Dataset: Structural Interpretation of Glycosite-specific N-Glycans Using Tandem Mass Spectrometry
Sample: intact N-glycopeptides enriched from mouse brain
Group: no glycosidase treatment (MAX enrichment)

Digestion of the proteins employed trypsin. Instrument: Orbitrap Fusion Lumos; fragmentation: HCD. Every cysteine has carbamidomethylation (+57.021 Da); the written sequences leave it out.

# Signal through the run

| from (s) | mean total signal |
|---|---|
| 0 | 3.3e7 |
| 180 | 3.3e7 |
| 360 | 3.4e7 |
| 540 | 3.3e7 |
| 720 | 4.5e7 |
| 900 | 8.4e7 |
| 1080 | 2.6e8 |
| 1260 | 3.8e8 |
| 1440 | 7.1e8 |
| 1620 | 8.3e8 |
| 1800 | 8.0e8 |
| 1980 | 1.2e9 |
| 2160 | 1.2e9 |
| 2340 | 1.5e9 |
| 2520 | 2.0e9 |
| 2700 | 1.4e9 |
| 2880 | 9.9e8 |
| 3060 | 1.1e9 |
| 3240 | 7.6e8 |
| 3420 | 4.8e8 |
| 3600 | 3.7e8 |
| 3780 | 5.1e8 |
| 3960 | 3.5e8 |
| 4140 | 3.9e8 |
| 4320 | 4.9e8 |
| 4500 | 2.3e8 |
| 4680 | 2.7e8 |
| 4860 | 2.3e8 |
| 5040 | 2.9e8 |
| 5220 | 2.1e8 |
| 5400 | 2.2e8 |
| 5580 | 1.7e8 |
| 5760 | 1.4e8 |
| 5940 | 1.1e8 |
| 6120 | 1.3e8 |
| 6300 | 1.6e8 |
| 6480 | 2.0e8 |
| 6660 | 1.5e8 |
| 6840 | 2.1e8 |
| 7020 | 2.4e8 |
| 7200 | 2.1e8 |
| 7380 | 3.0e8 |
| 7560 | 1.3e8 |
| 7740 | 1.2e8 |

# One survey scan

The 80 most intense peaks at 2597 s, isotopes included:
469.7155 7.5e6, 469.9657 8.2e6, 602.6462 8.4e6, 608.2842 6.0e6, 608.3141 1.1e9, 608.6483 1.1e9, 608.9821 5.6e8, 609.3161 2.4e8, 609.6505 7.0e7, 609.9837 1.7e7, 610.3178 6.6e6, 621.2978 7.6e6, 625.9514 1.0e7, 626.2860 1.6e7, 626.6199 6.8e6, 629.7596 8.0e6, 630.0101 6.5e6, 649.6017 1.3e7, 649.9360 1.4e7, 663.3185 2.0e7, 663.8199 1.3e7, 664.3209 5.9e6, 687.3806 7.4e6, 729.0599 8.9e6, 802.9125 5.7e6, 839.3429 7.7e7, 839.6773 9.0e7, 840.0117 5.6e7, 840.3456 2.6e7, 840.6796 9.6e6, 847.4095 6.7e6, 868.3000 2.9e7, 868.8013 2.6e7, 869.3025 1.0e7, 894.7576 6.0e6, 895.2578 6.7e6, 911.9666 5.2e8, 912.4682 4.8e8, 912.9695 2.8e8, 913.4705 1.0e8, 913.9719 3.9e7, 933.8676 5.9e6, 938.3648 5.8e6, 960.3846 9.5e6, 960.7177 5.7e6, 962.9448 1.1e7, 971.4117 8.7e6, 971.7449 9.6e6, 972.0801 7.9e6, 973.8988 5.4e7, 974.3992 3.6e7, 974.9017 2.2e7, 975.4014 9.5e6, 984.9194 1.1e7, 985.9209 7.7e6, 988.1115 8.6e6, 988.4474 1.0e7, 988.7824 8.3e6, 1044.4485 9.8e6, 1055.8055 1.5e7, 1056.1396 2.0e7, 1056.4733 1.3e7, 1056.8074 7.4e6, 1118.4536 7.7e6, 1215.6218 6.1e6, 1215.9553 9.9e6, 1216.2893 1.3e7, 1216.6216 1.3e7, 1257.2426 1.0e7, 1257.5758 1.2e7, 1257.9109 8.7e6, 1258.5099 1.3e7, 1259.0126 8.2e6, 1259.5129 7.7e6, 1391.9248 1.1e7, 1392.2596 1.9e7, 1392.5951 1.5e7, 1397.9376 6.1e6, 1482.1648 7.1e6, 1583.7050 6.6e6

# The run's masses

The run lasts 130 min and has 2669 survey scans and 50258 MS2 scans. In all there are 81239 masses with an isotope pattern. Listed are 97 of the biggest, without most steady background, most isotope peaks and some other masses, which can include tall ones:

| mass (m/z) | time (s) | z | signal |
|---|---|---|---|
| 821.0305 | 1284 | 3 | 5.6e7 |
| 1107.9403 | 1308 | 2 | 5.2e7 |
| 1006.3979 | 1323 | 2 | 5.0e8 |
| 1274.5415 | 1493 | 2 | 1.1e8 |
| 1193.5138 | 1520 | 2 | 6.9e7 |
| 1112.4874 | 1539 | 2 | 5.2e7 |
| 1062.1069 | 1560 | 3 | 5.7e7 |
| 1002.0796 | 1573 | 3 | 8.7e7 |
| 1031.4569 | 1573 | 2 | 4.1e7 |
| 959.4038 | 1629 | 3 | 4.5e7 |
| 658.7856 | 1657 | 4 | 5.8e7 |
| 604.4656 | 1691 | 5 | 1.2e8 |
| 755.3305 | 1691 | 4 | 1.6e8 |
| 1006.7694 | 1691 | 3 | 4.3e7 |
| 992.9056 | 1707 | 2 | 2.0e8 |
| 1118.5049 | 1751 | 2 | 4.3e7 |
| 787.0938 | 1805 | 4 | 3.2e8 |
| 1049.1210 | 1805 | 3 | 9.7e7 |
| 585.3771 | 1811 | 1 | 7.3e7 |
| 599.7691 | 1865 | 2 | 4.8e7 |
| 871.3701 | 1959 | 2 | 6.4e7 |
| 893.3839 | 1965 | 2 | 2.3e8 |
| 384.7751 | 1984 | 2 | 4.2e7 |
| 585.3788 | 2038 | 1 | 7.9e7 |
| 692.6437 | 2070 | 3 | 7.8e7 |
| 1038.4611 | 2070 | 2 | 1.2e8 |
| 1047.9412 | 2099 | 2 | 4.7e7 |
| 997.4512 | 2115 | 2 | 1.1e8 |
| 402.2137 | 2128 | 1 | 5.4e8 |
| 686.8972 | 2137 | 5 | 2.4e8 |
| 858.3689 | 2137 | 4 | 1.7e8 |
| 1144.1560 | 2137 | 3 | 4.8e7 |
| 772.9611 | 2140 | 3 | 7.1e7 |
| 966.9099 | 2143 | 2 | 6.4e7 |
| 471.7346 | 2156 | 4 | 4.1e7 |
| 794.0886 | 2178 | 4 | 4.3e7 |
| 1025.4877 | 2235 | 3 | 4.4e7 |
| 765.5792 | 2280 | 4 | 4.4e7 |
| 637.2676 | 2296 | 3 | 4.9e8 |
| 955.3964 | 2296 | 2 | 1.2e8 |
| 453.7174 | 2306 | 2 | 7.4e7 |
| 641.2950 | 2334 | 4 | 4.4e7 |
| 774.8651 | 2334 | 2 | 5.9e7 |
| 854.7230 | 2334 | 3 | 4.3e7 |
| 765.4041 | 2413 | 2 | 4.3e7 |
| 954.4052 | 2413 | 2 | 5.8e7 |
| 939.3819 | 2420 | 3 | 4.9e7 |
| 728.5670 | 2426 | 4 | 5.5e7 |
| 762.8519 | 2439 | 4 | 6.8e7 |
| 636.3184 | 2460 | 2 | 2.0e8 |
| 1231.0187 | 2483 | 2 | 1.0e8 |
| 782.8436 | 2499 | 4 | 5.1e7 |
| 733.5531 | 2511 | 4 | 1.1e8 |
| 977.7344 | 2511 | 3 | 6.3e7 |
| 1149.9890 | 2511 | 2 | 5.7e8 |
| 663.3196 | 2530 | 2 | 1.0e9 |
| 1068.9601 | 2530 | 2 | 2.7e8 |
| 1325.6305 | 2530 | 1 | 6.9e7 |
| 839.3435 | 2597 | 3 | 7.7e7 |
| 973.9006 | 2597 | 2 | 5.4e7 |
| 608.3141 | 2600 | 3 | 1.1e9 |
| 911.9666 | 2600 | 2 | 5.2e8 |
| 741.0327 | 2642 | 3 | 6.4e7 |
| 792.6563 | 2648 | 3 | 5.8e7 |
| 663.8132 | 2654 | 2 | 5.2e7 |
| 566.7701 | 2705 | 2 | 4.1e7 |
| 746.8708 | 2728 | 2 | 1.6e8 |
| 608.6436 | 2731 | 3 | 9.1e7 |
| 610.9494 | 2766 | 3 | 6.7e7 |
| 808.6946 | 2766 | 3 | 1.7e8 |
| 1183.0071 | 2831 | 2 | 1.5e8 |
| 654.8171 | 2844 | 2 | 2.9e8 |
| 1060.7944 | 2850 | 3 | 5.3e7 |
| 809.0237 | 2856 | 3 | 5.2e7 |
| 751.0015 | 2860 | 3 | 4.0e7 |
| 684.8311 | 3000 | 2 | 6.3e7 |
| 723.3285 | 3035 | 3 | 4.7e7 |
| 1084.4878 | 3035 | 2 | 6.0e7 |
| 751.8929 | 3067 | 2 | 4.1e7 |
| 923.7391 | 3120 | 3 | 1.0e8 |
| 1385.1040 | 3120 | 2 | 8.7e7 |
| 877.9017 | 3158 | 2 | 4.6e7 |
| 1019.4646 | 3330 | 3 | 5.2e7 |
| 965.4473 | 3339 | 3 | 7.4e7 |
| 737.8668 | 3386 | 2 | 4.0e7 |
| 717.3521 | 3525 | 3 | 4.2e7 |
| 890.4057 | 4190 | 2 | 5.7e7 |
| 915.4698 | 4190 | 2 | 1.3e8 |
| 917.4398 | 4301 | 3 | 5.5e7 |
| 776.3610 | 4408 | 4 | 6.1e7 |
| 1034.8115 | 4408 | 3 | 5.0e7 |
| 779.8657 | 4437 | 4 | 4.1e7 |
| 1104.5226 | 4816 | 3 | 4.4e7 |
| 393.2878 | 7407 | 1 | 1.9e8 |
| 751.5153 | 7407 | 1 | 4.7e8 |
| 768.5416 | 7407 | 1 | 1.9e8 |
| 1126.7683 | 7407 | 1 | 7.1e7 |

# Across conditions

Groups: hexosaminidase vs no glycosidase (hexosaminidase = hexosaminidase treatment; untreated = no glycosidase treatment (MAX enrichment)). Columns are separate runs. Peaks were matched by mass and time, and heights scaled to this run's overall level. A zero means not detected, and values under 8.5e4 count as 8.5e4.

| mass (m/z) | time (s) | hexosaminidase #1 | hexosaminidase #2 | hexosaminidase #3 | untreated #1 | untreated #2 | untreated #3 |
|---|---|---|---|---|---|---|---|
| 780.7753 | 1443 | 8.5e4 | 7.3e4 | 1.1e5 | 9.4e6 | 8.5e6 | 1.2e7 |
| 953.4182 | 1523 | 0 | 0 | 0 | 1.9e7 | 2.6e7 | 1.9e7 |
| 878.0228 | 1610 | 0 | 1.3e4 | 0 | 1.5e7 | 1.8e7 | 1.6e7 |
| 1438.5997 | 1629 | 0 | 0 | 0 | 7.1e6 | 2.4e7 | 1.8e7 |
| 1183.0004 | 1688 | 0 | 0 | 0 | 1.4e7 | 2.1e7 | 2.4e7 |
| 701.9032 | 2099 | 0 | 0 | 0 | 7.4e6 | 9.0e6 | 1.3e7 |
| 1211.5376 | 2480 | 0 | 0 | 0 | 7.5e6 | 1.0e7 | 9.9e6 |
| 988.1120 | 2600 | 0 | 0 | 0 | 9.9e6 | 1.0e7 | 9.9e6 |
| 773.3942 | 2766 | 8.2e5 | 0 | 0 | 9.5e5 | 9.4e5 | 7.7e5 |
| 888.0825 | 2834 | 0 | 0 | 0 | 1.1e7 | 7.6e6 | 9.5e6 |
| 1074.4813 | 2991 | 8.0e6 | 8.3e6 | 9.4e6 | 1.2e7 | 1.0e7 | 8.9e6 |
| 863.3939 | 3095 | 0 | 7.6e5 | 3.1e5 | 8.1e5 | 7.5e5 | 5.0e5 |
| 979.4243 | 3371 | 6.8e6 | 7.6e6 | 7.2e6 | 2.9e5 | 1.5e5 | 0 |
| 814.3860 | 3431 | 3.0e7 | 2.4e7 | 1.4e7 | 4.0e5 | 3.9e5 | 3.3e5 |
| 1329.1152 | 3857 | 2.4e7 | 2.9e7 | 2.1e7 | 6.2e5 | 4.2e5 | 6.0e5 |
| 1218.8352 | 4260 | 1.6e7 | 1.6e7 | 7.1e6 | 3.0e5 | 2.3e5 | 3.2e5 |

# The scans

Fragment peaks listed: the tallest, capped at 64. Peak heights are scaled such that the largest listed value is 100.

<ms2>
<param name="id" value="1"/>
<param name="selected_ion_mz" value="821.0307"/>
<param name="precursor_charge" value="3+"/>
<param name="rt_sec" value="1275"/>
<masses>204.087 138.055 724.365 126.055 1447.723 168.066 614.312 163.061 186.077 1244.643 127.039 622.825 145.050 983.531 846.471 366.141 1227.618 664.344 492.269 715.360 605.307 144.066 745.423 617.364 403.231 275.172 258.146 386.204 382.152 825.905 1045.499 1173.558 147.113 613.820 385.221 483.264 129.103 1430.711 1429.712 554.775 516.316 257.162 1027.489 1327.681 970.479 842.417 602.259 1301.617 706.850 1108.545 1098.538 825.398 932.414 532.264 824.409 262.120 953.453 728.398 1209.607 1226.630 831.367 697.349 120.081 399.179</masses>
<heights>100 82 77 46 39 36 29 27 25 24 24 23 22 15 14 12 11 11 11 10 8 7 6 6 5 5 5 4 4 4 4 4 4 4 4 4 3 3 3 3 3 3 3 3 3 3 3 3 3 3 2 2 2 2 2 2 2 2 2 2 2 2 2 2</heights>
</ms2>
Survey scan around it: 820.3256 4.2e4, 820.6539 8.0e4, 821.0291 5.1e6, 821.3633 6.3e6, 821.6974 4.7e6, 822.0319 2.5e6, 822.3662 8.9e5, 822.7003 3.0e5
Best candidate: FN[Glycan:HexNAc2Hex5]HTQTIQQK
Match probability: 90%
Annotation: 147.113 is y1; 275.172 is y2; 403.231 is y3; 516.316 is y4; 617.364 is y5; 745.423 is y6; 846.471 is y7; 983.531 is y8; 492.269 is y8++; 262.120 is b2; 399.179 is b3; 842.417 is b7; 970.479 is b8; 1098.538 is b9; 129.103 is y1-H2O; 257.162 is y2-H2O; 258.146 is y2-NH3; 385.221 is y3-H2O; 386.204 is y3-NH3; 728.398 is y6-NH3; 483.264 is y8-H2O++; 382.152 is b3-NH3; 824.409 is b7-H2O; 825.398 is b7-NH3; 953.453 is b8-NH3; 138.055 is HexNAc fragment oxonium; 144.066 is HexNAc fragment oxonium; 168.066 is HexNAc-2H2O oxonium; 186.077 is HexNAc-H2O oxonium; 204.087 is HexNAc oxonium; 366.141 is HexHexNAc oxonium; 622.825 is Y0++; 724.365 is Y1++; 825.905 is Y2++; 1244.643 is Y0; 1447.723 is Y1; 120.081 is F immonium

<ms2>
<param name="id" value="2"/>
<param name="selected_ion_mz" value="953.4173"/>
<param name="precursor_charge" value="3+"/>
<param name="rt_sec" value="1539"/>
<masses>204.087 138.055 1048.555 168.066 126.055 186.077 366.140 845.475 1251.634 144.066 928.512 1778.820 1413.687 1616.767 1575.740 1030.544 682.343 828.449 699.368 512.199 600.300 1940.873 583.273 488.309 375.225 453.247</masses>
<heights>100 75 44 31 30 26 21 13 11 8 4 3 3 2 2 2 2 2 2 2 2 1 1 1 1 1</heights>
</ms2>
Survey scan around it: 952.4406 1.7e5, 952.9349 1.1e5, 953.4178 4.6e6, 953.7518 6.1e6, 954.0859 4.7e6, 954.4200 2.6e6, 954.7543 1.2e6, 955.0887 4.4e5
Best candidate: AN[Glycan:HexNAc6Hex4Fuc1]ATIEVK
Match probability: 90%
Annotation: 375.225 is y3; 488.309 is y4; 600.300 is b6; 699.368 is b7; 453.247 is b5-H2O; 583.273 is b6-NH3; 682.343 is b7-NH3; 138.055 is HexNAc fragment oxonium; 144.066 is HexNAc fragment oxonium; 168.066 is HexNAc-2H2O oxonium; 186.077 is HexNAc-H2O oxonium; 204.087 is HexNAc oxonium; 366.140 is HexHexNAc oxonium; 512.199 is HexHexNAcFuc oxonium; 845.475 is Y0; 1048.555 is Y1; 1251.634 is Y2; 1413.687 is Y3; 1575.740 is Y4

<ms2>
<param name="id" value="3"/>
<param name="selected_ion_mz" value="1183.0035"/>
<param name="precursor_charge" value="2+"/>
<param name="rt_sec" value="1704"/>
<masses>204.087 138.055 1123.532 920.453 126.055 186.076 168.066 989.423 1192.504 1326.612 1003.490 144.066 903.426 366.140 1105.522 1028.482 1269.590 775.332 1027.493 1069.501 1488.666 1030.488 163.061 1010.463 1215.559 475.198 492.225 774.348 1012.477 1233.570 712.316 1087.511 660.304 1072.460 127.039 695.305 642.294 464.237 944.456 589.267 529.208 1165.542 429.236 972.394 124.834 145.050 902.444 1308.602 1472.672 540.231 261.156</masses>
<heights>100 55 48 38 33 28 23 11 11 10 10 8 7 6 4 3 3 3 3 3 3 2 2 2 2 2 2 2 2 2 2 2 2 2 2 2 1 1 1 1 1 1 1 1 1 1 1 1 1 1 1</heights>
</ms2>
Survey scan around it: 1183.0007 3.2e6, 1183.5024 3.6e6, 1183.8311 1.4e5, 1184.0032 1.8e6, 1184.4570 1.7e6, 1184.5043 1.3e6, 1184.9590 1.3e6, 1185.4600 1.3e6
Best candidate: LSVECAN[Glycan:HexNAc4Hex3Fuc1]K
Match probability: 90%
Annotation: 261.156 is y2; 492.225 is y4; 429.236 is b4; 589.267 is b5; 660.304 is b6; 774.348 is b7; 475.198 is y4-NH3; 642.294 is b6-H2O; 138.055 is HexNAc fragment oxonium; 144.066 is HexNAc fragment oxonium; 168.066 is HexNAc-2H2O oxonium; 186.076 is HexNAc-H2O oxonium; 204.087 is HexNAc oxonium; 366.140 is HexHexNAc oxonium; 920.453 is Y0; 1123.532 is Y1; 1269.590 is Y1+Fuc; 1326.612 is Y2; 1472.672 is Y2+Fuc; 1488.666 is Y3

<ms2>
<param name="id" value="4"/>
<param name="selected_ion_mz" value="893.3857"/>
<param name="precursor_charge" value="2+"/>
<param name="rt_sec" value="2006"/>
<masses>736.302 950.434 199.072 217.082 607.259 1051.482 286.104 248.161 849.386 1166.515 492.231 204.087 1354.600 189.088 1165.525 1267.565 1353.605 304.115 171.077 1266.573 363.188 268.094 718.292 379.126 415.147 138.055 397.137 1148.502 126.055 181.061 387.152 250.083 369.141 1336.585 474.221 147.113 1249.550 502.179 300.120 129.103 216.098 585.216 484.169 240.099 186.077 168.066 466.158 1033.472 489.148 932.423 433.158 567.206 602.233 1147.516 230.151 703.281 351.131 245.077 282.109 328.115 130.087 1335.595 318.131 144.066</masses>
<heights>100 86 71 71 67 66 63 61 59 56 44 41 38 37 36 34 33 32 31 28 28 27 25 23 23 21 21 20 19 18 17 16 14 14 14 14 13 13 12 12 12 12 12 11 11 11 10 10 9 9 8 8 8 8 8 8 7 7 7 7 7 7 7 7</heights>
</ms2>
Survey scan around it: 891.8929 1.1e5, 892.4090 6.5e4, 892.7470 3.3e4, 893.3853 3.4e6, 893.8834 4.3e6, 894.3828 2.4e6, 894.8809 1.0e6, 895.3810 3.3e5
Best candidate: ESSESTNTTIEDEDTK
Match probability: 99%
Annotation: 147.113 is y1; 248.161 is y2; 363.188 is y3; 492.231 is y4; 607.259 is y5; 736.302 is y6; 849.386 is y7; 950.434 is y8; 1051.482 is y9; 1165.525 is y10; 1266.573 is y11; 1353.605 is y12; 217.082 is b2; 304.115 is b3; 433.158 is b4; 129.103 is y1-H2O; 130.087 is y1-NH3; 230.151 is y2-H2O; 474.221 is y4-H2O; 718.292 is y6-H2O; 932.423 is y8-H2O; 1033.472 is y9-H2O; 1147.516 is y10-H2O; 1148.502 is y10-NH3; 1249.550 is y11-NH3; 1335.595 is y12-H2O; 1336.585 is y12-NH3; 199.072 is b2-H2O; 286.104 is b3-H2O; 415.147 is b4-H2O; 502.179 is b5-H2O; 189.088 is a2; 216.098 is int(TN); 245.077 is int(ED); 300.120 is int(EST-H2O); 318.131 is int(EST); 489.148 is int(EDED); 1354.600 is y12 isotope

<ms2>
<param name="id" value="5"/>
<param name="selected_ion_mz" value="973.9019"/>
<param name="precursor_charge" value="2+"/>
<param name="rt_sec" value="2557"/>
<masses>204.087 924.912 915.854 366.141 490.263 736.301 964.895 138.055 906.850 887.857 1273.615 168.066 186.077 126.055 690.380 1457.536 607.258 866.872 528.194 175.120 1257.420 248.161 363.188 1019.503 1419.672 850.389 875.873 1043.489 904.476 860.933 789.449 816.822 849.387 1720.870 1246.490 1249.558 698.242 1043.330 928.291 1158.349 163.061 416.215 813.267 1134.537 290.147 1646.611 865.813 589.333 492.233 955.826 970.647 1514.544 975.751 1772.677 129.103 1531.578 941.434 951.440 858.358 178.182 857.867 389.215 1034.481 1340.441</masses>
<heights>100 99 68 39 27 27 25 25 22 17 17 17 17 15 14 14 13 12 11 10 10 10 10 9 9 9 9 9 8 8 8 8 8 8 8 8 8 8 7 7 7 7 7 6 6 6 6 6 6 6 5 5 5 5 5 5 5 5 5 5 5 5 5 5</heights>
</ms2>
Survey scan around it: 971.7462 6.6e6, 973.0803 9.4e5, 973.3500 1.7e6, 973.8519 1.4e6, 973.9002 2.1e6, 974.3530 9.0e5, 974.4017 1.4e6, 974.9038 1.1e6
Best candidate: TAKDS[Phospho]DDDDDVTVTVDR
Match probability: 98%
Annotation: 175.120 is y1; 290.147 is y2; 389.215 is y3; 490.263 is y4; 589.333 is y5; 690.380 is y6; 789.449 is y7; 904.476 is y8; 1019.503 is y9; 1134.537 is y10; 1249.558 is y11; 1531.578 is y13; 1646.611 is y14; 887.857 is y15++; 416.215 is b4; 698.242 is b6; 813.267 is b7; 928.291 is b8; 1043.330 is b9; 1158.349 is b10; 1257.420 is b11; 1457.536 is b13; 1772.677 is b16; 1514.544 is y13-NH3; 924.912 is prec-H3PO4++; 964.895 is prec-H2O++

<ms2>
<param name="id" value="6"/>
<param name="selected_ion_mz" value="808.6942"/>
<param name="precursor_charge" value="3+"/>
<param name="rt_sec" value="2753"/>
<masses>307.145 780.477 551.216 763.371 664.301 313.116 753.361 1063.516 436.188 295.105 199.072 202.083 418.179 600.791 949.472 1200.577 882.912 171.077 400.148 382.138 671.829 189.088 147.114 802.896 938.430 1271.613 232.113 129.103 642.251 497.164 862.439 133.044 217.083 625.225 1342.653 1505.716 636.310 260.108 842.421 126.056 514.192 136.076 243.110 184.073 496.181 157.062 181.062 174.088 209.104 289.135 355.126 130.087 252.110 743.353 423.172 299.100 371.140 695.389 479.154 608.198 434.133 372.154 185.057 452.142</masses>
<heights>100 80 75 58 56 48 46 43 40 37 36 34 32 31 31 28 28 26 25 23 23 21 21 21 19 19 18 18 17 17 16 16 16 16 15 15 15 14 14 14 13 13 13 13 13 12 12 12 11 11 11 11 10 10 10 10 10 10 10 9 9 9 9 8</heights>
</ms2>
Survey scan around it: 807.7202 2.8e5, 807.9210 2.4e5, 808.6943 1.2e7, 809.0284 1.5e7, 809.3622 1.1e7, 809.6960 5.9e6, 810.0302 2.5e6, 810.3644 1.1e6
Best candidate: ESNSNQCVYAAHNSVVIDECK
Match probability: 98%
Annotation: 147.114 is y1; 307.145 is y2; 436.188 is y3; 551.216 is y4; 664.301 is y5; 763.371 is y6; 862.439 is y7; 949.472 is y8; 1063.516 is y9; 1200.577 is y10; 600.791 is y10++; 1271.613 is y11; 636.310 is y11++; 1342.653 is y12; 671.829 is y12++; 1505.716 is y13; 753.361 is y13++; 802.896 is y14++; 882.912 is y15++; 217.083 is b2; 129.103 is y1-H2O; 130.087 is y1-NH3; 289.135 is y2-H2O; 418.179 is y3-H2O; 938.430 is y16-NH3++; 199.072 is b2-H2O; 313.116 is b3-H2O; 400.148 is b4-H2O; 514.192 is b5-H2O; 642.251 is b6-H2O; 189.088 is a2; 174.088 is int(SN-CO); 184.073 is int(SN-H2O); 202.083 is int(SN); 209.104 is int(AH); 232.113 is int(CV-CO); 243.110 is int(NQ); 252.110 is int(HN); 260.108 is int(CV); 423.172 is int(CVY); 133.044 is C(cam) immonium; 136.076 is Y immonium

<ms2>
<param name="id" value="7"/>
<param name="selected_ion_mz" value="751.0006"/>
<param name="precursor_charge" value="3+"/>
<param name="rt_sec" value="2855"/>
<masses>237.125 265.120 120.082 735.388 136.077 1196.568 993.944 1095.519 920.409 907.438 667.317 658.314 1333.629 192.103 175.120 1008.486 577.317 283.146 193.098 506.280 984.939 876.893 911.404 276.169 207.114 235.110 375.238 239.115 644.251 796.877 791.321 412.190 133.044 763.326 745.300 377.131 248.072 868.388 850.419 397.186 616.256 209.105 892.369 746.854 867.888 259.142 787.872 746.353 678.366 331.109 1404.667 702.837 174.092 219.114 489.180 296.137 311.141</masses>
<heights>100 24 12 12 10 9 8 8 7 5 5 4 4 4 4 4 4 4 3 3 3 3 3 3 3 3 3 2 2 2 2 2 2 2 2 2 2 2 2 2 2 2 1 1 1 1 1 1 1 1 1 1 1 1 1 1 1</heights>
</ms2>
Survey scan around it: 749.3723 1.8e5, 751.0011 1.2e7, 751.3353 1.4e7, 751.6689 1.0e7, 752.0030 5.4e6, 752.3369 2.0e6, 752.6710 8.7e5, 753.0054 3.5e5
Best candidate: TYFSCTSAHTSTGDGTAMVTR
Match probability: 99%
Annotation: 175.120 is y1; 276.169 is y2; 375.238 is y3; 506.280 is y4; 577.317 is y5; 678.366 is y6; 735.388 is y7; 850.419 is y8; 907.438 is y9; 1008.486 is y10; 1095.519 is y11; 1196.568 is y12; 1333.629 is y13; 667.317 is y13++; 1404.667 is y14; 702.837 is y14++; 746.353 is y15++; 796.877 is y16++; 876.893 is y17++; 920.409 is y18++; 993.944 is y19++; 265.120 is b2; 412.190 is b3; 259.142 is y2-NH3; 658.314 is y13-H2O++; 787.872 is y16-H2O++; 867.888 is y17-H2O++; 911.404 is y18-H2O++; 984.939 is y19-H2O++; 237.125 is a2; 207.114 is int(FS-CO); 209.105 is int(AH); 235.110 is int(FS); 239.115 is int(HT); 248.072 is int(SC); 283.146 is int(YF-CO); 296.137 is int(SAH); 311.141 is int(YF); 397.186 is int(TSAH); 120.082 is F immonium; 133.044 is C(cam) immonium; 136.077 is Y immonium; 746.854 is y15++ isotope; 868.388 is y17-H2O++ isotope

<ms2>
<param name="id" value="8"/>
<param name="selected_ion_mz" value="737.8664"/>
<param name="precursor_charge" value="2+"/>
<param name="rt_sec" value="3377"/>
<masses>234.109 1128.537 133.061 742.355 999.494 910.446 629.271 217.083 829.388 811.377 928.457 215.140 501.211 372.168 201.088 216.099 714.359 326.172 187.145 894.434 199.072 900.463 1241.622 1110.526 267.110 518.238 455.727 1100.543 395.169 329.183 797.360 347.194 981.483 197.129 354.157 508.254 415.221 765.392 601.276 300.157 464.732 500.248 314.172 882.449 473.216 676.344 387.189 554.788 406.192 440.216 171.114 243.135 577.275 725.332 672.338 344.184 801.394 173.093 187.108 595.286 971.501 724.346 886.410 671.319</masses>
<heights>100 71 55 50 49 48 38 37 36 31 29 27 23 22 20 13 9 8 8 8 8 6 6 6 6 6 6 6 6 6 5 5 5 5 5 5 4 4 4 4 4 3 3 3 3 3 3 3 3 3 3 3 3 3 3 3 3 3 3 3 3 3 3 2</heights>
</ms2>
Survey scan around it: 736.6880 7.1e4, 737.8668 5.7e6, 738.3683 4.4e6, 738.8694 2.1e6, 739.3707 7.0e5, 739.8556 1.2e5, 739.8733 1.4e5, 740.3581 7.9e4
Best candidate: AYHEQLSVAEITN
Match probability: 99%
Annotation: 133.061 is y1; 234.109 is y2; 347.194 is y3; 372.168 is b3; 501.211 is b4; 629.271 is b5; 742.355 is b6; 829.388 is b7; 928.457 is b8; 464.732 is b8++; 999.494 is b9; 500.248 is b9++; 1128.537 is b10; 1241.622 is b11; 216.099 is y2-H2O; 217.083 is y2-NH3; 329.183 is y3-H2O; 354.157 is b3-H2O; 724.346 is b6-H2O; 725.332 is b6-NH3; 811.377 is b7-H2O; 406.192 is b7-H2O++; 910.446 is b8-H2O; 455.727 is b8-H2O++; 981.483 is b9-H2O; 1110.526 is b10-H2O; 473.216 is a4; 601.276 is a5; 714.359 is a6; 801.394 is a7; 900.463 is a8; 971.501 is a9; 1100.543 is a10; 171.114 is int(VA); 173.093 is int(AE-CO); 187.108 is int(SV); 187.145 is int(IT-CO); 197.129 is int(IT-H2O); 201.088 is int(AE); 215.140 is int(IT); 243.135 is int(EI); 267.110 is int(HE); 300.157 is int(VAE); 314.172 is int(AEI); 326.172 is int(EIT-H2O); 344.184 is int(EIT); 387.189 is int(SVAE); 395.169 is int(HEQ); 415.221 is int(AEIT); 508.254 is int(HEQL)

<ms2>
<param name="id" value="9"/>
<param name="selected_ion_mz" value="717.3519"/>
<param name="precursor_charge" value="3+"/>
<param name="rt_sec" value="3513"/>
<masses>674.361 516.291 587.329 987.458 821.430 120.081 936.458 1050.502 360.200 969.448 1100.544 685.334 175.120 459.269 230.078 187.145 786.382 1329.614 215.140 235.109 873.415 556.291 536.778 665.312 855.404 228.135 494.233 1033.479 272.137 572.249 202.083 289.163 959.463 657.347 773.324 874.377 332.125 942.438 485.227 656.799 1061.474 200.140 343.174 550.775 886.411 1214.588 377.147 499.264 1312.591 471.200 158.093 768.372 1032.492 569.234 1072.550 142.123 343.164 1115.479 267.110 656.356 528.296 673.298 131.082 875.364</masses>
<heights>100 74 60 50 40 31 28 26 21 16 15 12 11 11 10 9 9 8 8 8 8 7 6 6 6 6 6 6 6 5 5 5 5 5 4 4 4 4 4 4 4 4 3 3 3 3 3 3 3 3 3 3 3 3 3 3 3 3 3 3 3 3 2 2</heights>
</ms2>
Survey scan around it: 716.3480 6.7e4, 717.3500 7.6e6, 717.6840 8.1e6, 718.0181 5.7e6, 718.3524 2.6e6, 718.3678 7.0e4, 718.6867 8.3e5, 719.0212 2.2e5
Best candidate: LTGFHETSNINDFSAGVANR
Match probability: 99%
Annotation: 175.120 is y1; 289.163 is y2; 360.200 is y3; 459.269 is y4; 516.291 is y5; 587.329 is y6; 674.361 is y7; 821.430 is y8; 936.458 is y9; 1050.502 is y10; 215.140 is b2; 556.291 is b5; 685.334 is b6; 786.382 is b7; 873.415 is b8; 987.458 is b9; 494.233 is b9++; 1100.544 is b10; 550.775 is b10++; 1214.588 is b11; 1329.614 is b12; 665.312 is b12++; 158.093 is y1-NH3; 272.137 is y2-NH3; 343.174 is y3-NH3; 499.264 is y5-NH3; 656.356 is y7-H2O; 1032.492 is y10-H2O; 1033.479 is y10-NH3; 768.372 is b7-H2O; 855.404 is b8-H2O; 969.448 is b9-H2O; 485.227 is b9-H2O++; 1312.591 is b12-NH3; 656.799 is b12-NH3++; 187.145 is a2; 528.296 is a5; 959.463 is a9; 1072.550 is a10; 200.140 is int(NI-CO); 202.083 is int(SN); 228.135 is int(NI); 230.078 is int(ND); 235.109 is int(FS); 267.110 is int(HE); 343.164 is int(IND); 377.147 is int(NDF); 471.200 is int(GFHE); 120.081 is F immonium

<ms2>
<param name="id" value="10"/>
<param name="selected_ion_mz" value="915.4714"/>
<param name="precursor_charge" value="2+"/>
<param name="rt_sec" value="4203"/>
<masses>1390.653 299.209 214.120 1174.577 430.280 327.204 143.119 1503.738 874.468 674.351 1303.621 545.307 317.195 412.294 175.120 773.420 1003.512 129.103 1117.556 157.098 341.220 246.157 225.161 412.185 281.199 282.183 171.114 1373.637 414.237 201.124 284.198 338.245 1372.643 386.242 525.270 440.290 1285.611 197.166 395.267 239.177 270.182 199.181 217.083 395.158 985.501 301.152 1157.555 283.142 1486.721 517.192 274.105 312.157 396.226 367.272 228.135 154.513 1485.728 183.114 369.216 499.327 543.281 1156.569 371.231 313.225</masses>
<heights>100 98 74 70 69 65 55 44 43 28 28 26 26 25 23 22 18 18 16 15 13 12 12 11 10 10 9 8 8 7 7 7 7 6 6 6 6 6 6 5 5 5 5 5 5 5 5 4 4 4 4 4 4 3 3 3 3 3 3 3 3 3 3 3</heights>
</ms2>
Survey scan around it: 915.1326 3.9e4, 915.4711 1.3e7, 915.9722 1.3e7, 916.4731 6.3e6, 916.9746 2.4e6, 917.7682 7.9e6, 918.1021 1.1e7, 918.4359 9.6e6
Best candidate: GVGIISEGNETVEDIAAR
Match probability: 99%
Annotation: 175.120 is y1; 246.157 is y2; 317.195 is y3; 430.280 is y4; 545.307 is y5; 674.351 is y6; 773.420 is y7; 874.468 is y8; 1003.512 is y9; 1117.556 is y10; 1174.577 is y11; 1303.621 is y12; 1390.653 is y13; 1503.738 is y14; 157.098 is b2; 214.120 is b3; 327.204 is b4; 440.290 is b5; 985.501 is y9-H2O; 1157.555 is y11-NH3; 1372.643 is y13-H2O; 1373.637 is y13-NH3; 1485.728 is y14-H2O; 1486.721 is y14-NH3; 129.103 is a2; 299.209 is a4; 412.294 is a5; 143.119 is int(GI-CO); 171.114 is int(GI); 183.114 is int(IS-H2O); 201.124 is int(IS); 217.083 is int(SE); 270.182 is int(VGI); 274.105 is int(SEG); 284.198 is int(GII); 371.231 is int(GIIS)

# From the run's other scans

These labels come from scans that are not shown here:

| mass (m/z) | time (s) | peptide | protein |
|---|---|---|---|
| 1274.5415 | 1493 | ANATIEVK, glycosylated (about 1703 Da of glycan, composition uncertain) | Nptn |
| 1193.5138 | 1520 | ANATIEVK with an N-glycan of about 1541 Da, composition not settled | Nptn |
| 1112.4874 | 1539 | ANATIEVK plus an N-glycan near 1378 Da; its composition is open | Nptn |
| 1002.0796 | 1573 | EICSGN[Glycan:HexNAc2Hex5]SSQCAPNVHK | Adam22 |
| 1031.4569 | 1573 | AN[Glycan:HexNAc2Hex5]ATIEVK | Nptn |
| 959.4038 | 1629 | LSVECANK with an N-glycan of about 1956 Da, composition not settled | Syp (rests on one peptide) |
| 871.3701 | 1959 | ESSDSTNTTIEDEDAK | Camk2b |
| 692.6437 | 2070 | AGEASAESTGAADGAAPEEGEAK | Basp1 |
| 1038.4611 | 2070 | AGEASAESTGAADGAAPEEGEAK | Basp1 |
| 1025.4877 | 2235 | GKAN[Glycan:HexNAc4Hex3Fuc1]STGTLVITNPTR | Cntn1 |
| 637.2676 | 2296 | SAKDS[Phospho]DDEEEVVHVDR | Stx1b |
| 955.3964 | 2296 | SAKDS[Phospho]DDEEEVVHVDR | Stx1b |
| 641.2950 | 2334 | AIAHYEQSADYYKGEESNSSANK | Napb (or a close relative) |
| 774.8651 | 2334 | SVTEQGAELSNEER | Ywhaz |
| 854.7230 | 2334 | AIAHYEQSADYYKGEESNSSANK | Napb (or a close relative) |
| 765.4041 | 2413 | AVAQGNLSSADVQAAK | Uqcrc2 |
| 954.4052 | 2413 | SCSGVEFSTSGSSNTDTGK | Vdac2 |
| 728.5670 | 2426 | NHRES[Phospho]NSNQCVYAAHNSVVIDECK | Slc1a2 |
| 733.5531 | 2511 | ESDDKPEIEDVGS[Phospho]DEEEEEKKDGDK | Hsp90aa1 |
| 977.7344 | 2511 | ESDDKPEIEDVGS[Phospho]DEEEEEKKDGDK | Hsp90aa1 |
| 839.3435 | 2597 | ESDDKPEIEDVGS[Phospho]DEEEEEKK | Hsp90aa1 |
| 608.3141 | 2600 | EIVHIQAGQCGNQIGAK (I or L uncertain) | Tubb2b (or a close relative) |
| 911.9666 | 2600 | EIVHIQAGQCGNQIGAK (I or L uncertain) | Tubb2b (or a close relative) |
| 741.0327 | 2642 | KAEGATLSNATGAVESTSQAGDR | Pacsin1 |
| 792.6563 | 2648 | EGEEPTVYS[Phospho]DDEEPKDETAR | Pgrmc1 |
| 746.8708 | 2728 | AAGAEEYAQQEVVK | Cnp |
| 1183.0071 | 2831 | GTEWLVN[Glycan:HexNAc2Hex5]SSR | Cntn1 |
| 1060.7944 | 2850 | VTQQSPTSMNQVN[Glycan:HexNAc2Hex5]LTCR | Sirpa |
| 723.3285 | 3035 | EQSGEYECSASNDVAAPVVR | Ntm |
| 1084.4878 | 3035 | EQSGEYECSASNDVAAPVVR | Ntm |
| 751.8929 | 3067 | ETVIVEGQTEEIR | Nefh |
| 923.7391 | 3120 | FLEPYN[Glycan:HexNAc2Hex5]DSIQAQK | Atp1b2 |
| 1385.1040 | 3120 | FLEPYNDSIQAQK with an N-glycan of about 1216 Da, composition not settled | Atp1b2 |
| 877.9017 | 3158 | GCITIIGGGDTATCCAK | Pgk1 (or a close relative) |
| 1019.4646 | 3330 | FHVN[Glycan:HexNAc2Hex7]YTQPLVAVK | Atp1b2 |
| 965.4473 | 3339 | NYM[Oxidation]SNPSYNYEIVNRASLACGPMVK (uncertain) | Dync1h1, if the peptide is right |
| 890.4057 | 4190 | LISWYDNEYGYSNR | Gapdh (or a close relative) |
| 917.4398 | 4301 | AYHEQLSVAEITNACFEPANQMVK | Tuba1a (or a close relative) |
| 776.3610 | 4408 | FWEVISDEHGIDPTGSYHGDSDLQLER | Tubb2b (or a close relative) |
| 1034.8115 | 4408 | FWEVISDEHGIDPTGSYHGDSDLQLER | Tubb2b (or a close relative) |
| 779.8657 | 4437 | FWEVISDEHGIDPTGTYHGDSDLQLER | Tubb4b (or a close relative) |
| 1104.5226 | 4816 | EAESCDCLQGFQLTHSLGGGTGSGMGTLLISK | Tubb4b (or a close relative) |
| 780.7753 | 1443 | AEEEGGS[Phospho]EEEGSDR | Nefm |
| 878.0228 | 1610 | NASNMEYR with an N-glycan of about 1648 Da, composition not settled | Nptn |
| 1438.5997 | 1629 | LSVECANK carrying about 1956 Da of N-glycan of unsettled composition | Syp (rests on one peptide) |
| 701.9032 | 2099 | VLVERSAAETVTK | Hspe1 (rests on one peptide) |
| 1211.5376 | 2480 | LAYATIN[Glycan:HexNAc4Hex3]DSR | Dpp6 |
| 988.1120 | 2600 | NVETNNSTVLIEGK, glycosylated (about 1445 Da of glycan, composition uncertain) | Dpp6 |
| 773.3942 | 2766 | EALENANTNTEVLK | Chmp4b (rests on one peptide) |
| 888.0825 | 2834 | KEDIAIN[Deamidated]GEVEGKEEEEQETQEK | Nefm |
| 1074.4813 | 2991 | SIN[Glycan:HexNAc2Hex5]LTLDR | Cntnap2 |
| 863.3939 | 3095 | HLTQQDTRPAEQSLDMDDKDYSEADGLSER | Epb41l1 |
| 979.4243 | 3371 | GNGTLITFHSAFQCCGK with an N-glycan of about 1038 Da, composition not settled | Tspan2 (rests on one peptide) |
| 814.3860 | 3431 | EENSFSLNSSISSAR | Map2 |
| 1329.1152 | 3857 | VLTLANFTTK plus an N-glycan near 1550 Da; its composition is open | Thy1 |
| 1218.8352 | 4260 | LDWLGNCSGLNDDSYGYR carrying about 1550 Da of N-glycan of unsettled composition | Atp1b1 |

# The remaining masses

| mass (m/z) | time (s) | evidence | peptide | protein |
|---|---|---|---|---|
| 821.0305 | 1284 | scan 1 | FN[Glycan:HexNAc2Hex5]HTQTIQQK | Nrcam (or a close relative) |
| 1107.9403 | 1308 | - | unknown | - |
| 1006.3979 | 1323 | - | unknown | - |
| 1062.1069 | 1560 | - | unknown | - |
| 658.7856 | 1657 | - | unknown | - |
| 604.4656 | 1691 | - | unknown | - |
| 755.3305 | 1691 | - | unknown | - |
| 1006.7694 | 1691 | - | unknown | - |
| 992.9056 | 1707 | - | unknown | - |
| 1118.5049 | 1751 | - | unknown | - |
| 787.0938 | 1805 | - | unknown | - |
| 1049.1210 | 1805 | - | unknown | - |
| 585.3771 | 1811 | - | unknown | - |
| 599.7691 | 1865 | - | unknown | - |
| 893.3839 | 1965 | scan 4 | ESSESTNTTIEDEDTK | Camk2a |
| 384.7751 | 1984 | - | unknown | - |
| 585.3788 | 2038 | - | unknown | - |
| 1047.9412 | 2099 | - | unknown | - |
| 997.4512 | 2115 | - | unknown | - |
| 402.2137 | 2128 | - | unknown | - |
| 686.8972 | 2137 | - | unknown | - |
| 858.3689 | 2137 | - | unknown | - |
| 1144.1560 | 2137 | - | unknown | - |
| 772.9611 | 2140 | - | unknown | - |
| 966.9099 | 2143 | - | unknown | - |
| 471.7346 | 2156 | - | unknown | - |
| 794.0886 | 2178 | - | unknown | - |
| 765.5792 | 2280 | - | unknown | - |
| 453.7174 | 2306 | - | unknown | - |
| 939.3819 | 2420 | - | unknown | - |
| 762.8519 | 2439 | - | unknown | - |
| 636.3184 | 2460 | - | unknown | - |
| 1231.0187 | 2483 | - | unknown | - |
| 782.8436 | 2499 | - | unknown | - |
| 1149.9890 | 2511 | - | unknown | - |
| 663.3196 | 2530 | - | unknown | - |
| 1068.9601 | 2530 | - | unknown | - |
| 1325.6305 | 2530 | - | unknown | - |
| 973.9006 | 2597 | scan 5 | TAKDS[Phospho]DDDDDVTVTVDR | Stx1a |
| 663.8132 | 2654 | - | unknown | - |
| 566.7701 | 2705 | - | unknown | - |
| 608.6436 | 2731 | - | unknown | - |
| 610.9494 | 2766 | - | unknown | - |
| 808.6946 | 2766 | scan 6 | ESNSNQCVYAAHNSVVIDECK | Slc1a2 |
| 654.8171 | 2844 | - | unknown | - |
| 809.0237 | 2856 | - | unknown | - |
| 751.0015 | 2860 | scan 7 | TYFSCTSAHTSTGDGTAMVTR | Sdha |
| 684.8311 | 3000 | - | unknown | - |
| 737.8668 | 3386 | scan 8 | AYHEQLSVAEITN | Tuba1a (or a close relative) |
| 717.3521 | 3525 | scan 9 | LTGFHETSNINDFSAGVANR | Glul |
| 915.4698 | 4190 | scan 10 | GVGIISEGNETVEDIAAR | Atp1a3 (or a close relative) |
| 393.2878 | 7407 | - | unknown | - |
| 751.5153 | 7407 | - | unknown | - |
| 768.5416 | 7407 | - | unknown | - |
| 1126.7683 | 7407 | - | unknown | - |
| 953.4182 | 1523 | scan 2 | AN[Glycan:HexNAc6Hex4Fuc1]ATIEVK | Nptn |
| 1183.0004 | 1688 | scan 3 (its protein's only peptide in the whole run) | LSVECAN[Glycan:HexNAc4Hex3Fuc1]K | Syp (rests on one peptide) |

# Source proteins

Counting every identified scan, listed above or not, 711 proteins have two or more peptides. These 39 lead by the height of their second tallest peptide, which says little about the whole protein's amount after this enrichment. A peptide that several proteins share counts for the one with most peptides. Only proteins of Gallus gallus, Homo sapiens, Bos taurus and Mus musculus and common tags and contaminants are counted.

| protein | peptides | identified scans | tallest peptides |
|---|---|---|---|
| Heat shock protein HSP 90-alpha (Hsp90aa1, P07901) | 11 | 48 | 1.1e8 7.7e7 1.3e7 |
| Tubulin beta-2B chain (Tubb2b, Q9CWF2) (or a close relative) | 40 | 670 | 5.2e8 6.1e7 3.2e7 |
| Excitatory amino acid transporter 2 (Slc1a2, P43006) | 11 | 126 | 1.7e8 5.5e7 1.9e7 |
| Sodium/potassium-transporting ATPase subunit beta-2 (Atp1b2, P14231) | 9 | 223 | 1.0e8 5.2e7 9.9e6 |
| Contactin-1 (Cntn1, P12960) | 15 | 186 | 1.5e8 4.4e7 9.9e6 |
| Tubulin beta-4B chain (Tubb4b, P68372) (or a close relative) | 13 | 232 | 4.4e7 4.1e7 7.4e6 |
| Tubulin alpha-1A chain (Tuba1a, P68369) (or a close relative) | 37 | 917 | 5.5e7 4.0e7 2.0e7 |
| Brain acid soluble protein 1 (Basp1, Q91XV3) | 14 | 186 | 1.2e8 2.9e7 2.5e7 |
| Sodium/potassium-transporting ATPase subunit alpha-3 (Atp1a3, Q6PIC6) | 34 | 323 | 1.3e8 2.3e7 2.3e7 |
| Syntaxin-1B (Stx1b, P61264) | 12 | 35 | 1.2e8 2.0e7 2.0e7 |
| Neuroplastin (Nptn, P97300) | 7 | 176 | 1.1e8 1.8e7 1.5e7 |
| Neurofilament medium polypeptide (Nefm, P08553) | 21 | 149 | 1.9e7 1.7e7 1.7e7 |
| Non-selective voltage-gated ion channel VDAC1 (Vdac1, Q60932) | 9 | 164 | 2.8e7 1.6e7 2.7e6 |
| Heat shock protein HSP 90-beta (Hsp90ab1, P11499) | 11 | 36 | 2.0e7 1.6e7 5.3e6 |
| Prenylcysteine oxidase 1 (Pcyox1, Q9CQF9) | 6 | 12 | 1.9e7 1.6e7 1.4e6 |
| Non-selective voltage-gated ion channel VDAC2 (Vdac2, Q60930) | 4 | 91 | 5.8e7 1.4e7 1.1e6 |
| Disintegrin and metalloproteinase domain-containing protein 22 (Adam22, Q9R1V6) | 5 | 47 | 8.7e7 1.3e7 8.7e5 |
| Microtubule-associated protein 2 (Map2, P20357) | 24 | 313 | 2.2e7 1.2e7 4.6e6 |
| Myristoylated alanine-rich C-kinase substrate (Marcks, P26645) | 7 | 52 | 3.2e7 1.2e7 1.0e7 |
| A-type potassium channel modulatory protein DPP6 (Dpp6, Q9Z218) | 6 | 45 | 1.5e7 1.2e7 2.1e6 |
| Contactin-associated protein-like 2 (Cntnap2, Q9CPW0) | 7 | 28 | 2.4e7 1.2e7 4.5e6 |
| Neurofilament heavy polypeptide (Nefh, P19246) | 9 | 27 | 4.1e7 1.2e7 1.4e6 |
| Neurotrimin (Ntm, Q99PJ0) | 4 | 25 | 6.0e7 1.2e7 6.4e5 |
| Neuronal cell adhesion molecule (Nrcam, Q810U4) | 14 | 47 | 5.6e7 1.0e7 4.9e6 |
| Fructose-bisphosphate aldolase A (Aldoa, P05064) | 8 | 60 | 1.7e7 9.9e6 1.3e6 |
| Dihydropyrimidinase-related protein 2 (Dpysl2, O08553) | 13 | 40 | 2.0e7 9.2e6 5.2e6 |
| Myelin-oligodendrocyte glycoprotein (Mog, Q61885) | 3 | 63 | 1.1e7 8.8e6 1.4e6 |
| Endoplasmin (Hsp90b1, P08113) | 8 | 35 | 1.4e7 8.8e6 5.5e6 |
| Prolow-density lipoprotein receptor-related protein 1 (Lrp1, Q91ZX7) | 27 | 80 | 2.4e7 8.4e6 6.5e6 |
| Neural cell adhesion molecule L1 (L1cam, P11627) | 14 | 66 | 1.0e7 8.4e6 5.1e6 |
| Beta-soluble NSF attachment protein (Napb, P28663) | 7 | 19 | 4.3e7 8.4e6 7.3e6 |
| Tyrosine-protein phosphatase non-receptor type substrate 1 (Sirpa, P97797) | 11 | 102 | 5.3e7 8.2e6 6.0e6 |
| Neurofascin (Nfasc, Q810U3) | 15 | 61 | 3.8e7 8.0e6 5.2e6 |
| Guanine nucleotide-binding protein G(i) subunit alpha-1 (Gnai1, B2RSH2) | 6 | 10 | 1.0e7 8.0e6 5.1e5 |
| Neural cell adhesion molecule 1 (Ncam1, P13595) | 13 | 226 | 1.1e7 7.9e6 6.7e6 |
| BDNF/NT-3 growth factors receptor (Ntrk2, P15209) | 3 | 47 | 2.7e7 7.9e6 1.1e6 |
| Calnexin (Canx, P35564) | 4 | 11 | 2.2e7 7.6e6 2.3e6 |
| Cytochrome c, somatic (Cycs, P62897) | 3 | 6 | 2.6e7 7.5e6 9.4e4 |
| ATP synthase F(1) complex catalytic subunit beta, mitochondrial (Atp5f1b, P56480) | 19 | 300 | 1.3e7 7.2e6 3.9e6 |

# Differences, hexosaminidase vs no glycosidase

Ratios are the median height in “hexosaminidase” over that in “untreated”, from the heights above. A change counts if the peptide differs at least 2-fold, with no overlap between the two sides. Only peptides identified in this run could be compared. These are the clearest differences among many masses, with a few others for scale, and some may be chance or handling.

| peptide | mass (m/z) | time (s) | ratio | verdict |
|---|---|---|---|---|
| EENSFSLNSSISSAR of Microtubule-associated protein 2 (Map2, P20357) | 814.3860 | 3431 | 62 | higher in hexosaminidase |
| LDWLGNCSGLNDDSYGYR plus an N-glycan near 1550 Da; its composition is open of Sodium/potassium-transporting ATPase subunit beta-1 (Atp1b1, P14094) | 1218.8352 | 4260 | 53 | higher in hexosaminidase |
| GNGTLITFHSAFQCCGK plus an N-glycan near 1038 Da; its composition is open of Tetraspanin-2 (Tspan2, Q922J6) | 979.4243 | 3371 | 48 | higher in hexosaminidase |
| VLTLANFTTK plus an N-glycan near 1550 Da; its composition is open of Thy-1 membrane glycoprotein (Thy1, P01831) | 1329.1152 | 3857 | 40 | higher in hexosaminidase |
| SIN[Glycan:HexNAc2Hex5]LTLDR of Contactin-associated protein-like 2 (Cntnap2, Q9CPW0) | 1074.4813 | 2991 | 0.83 | no clear change |
| HLTQQDTRPAEQSLDMDDKDYSEADGLSER of Band 4.1-like protein 1 (Epb41l1, Q9Z2H5) | 863.3939 | 3095 | 0.41 | no clear change |
| EALENANTNTEVLK of Charged multivesicular body protein 4b (Chmp4b, Q9D8B3) | 773.3942 | 2766 | under 0.09 | no clear change |
| VLVERSAAETVTK of 10 kDa heat shock protein, mitochondrial (Hspe1, Q64433) | 701.9032 | 2099 | under 0.0094 | lower in hexosaminidase, where it was not detected |
| AEEEGGS[Phospho]EEEGSDR of Neurofilament medium polypeptide (Nefm, P08553) | 780.7753 | 1443 | 0.009 | lower in hexosaminidase |
| KEDIAIN[Deamidated]GEVEGKEEEEQETQEK of Neurofilament medium polypeptide (Nefm, P08553) | 888.0825 | 2834 | under 0.0089 | lower in hexosaminidase, where it was not detected |
| LAYATIN[Glycan:HexNAc4Hex3]DSR of A-type potassium channel modulatory protein DPP6 (Dpp6, Q9Z218) | 1211.5376 | 2480 | under 0.0086 | lower in hexosaminidase, where it was not detected |
| NVETNNSTVLIEGK carrying about 1445 Da of N-glycan of unsettled composition of A-type potassium channel modulatory protein DPP6 (Dpp6, Q9Z218) | 988.1120 | 2600 | under 0.0086 | lower in hexosaminidase, where it was not detected |
| NASNMEYR with an N-glycan of about 1648 Da, composition not settled of Neuroplastin (Nptn, P97300) | 878.0228 | 1610 | under 0.0053 | lower in hexosaminidase |
| LSVECANK, glycosylated (about 1956 Da of glycan, composition uncertain) of Synaptophysin (Syp, Q62277) | 1438.5997 | 1629 | under 0.0047 | lower in hexosaminidase, where it was not detected |
| AN[Glycan:HexNAc6Hex4Fuc1]ATIEVK of Neuroplastin (Nptn, P97300) | 953.4182 | 1523 | under 0.0045 | lower in hexosaminidase, where it was not detected |
| LSVECAN[Glycan:HexNAc4Hex3Fuc1]K of Synaptophysin (Syp, Q62277) | 1183.0004 | 1688 | under 0.004 | lower in hexosaminidase, where it was not detected |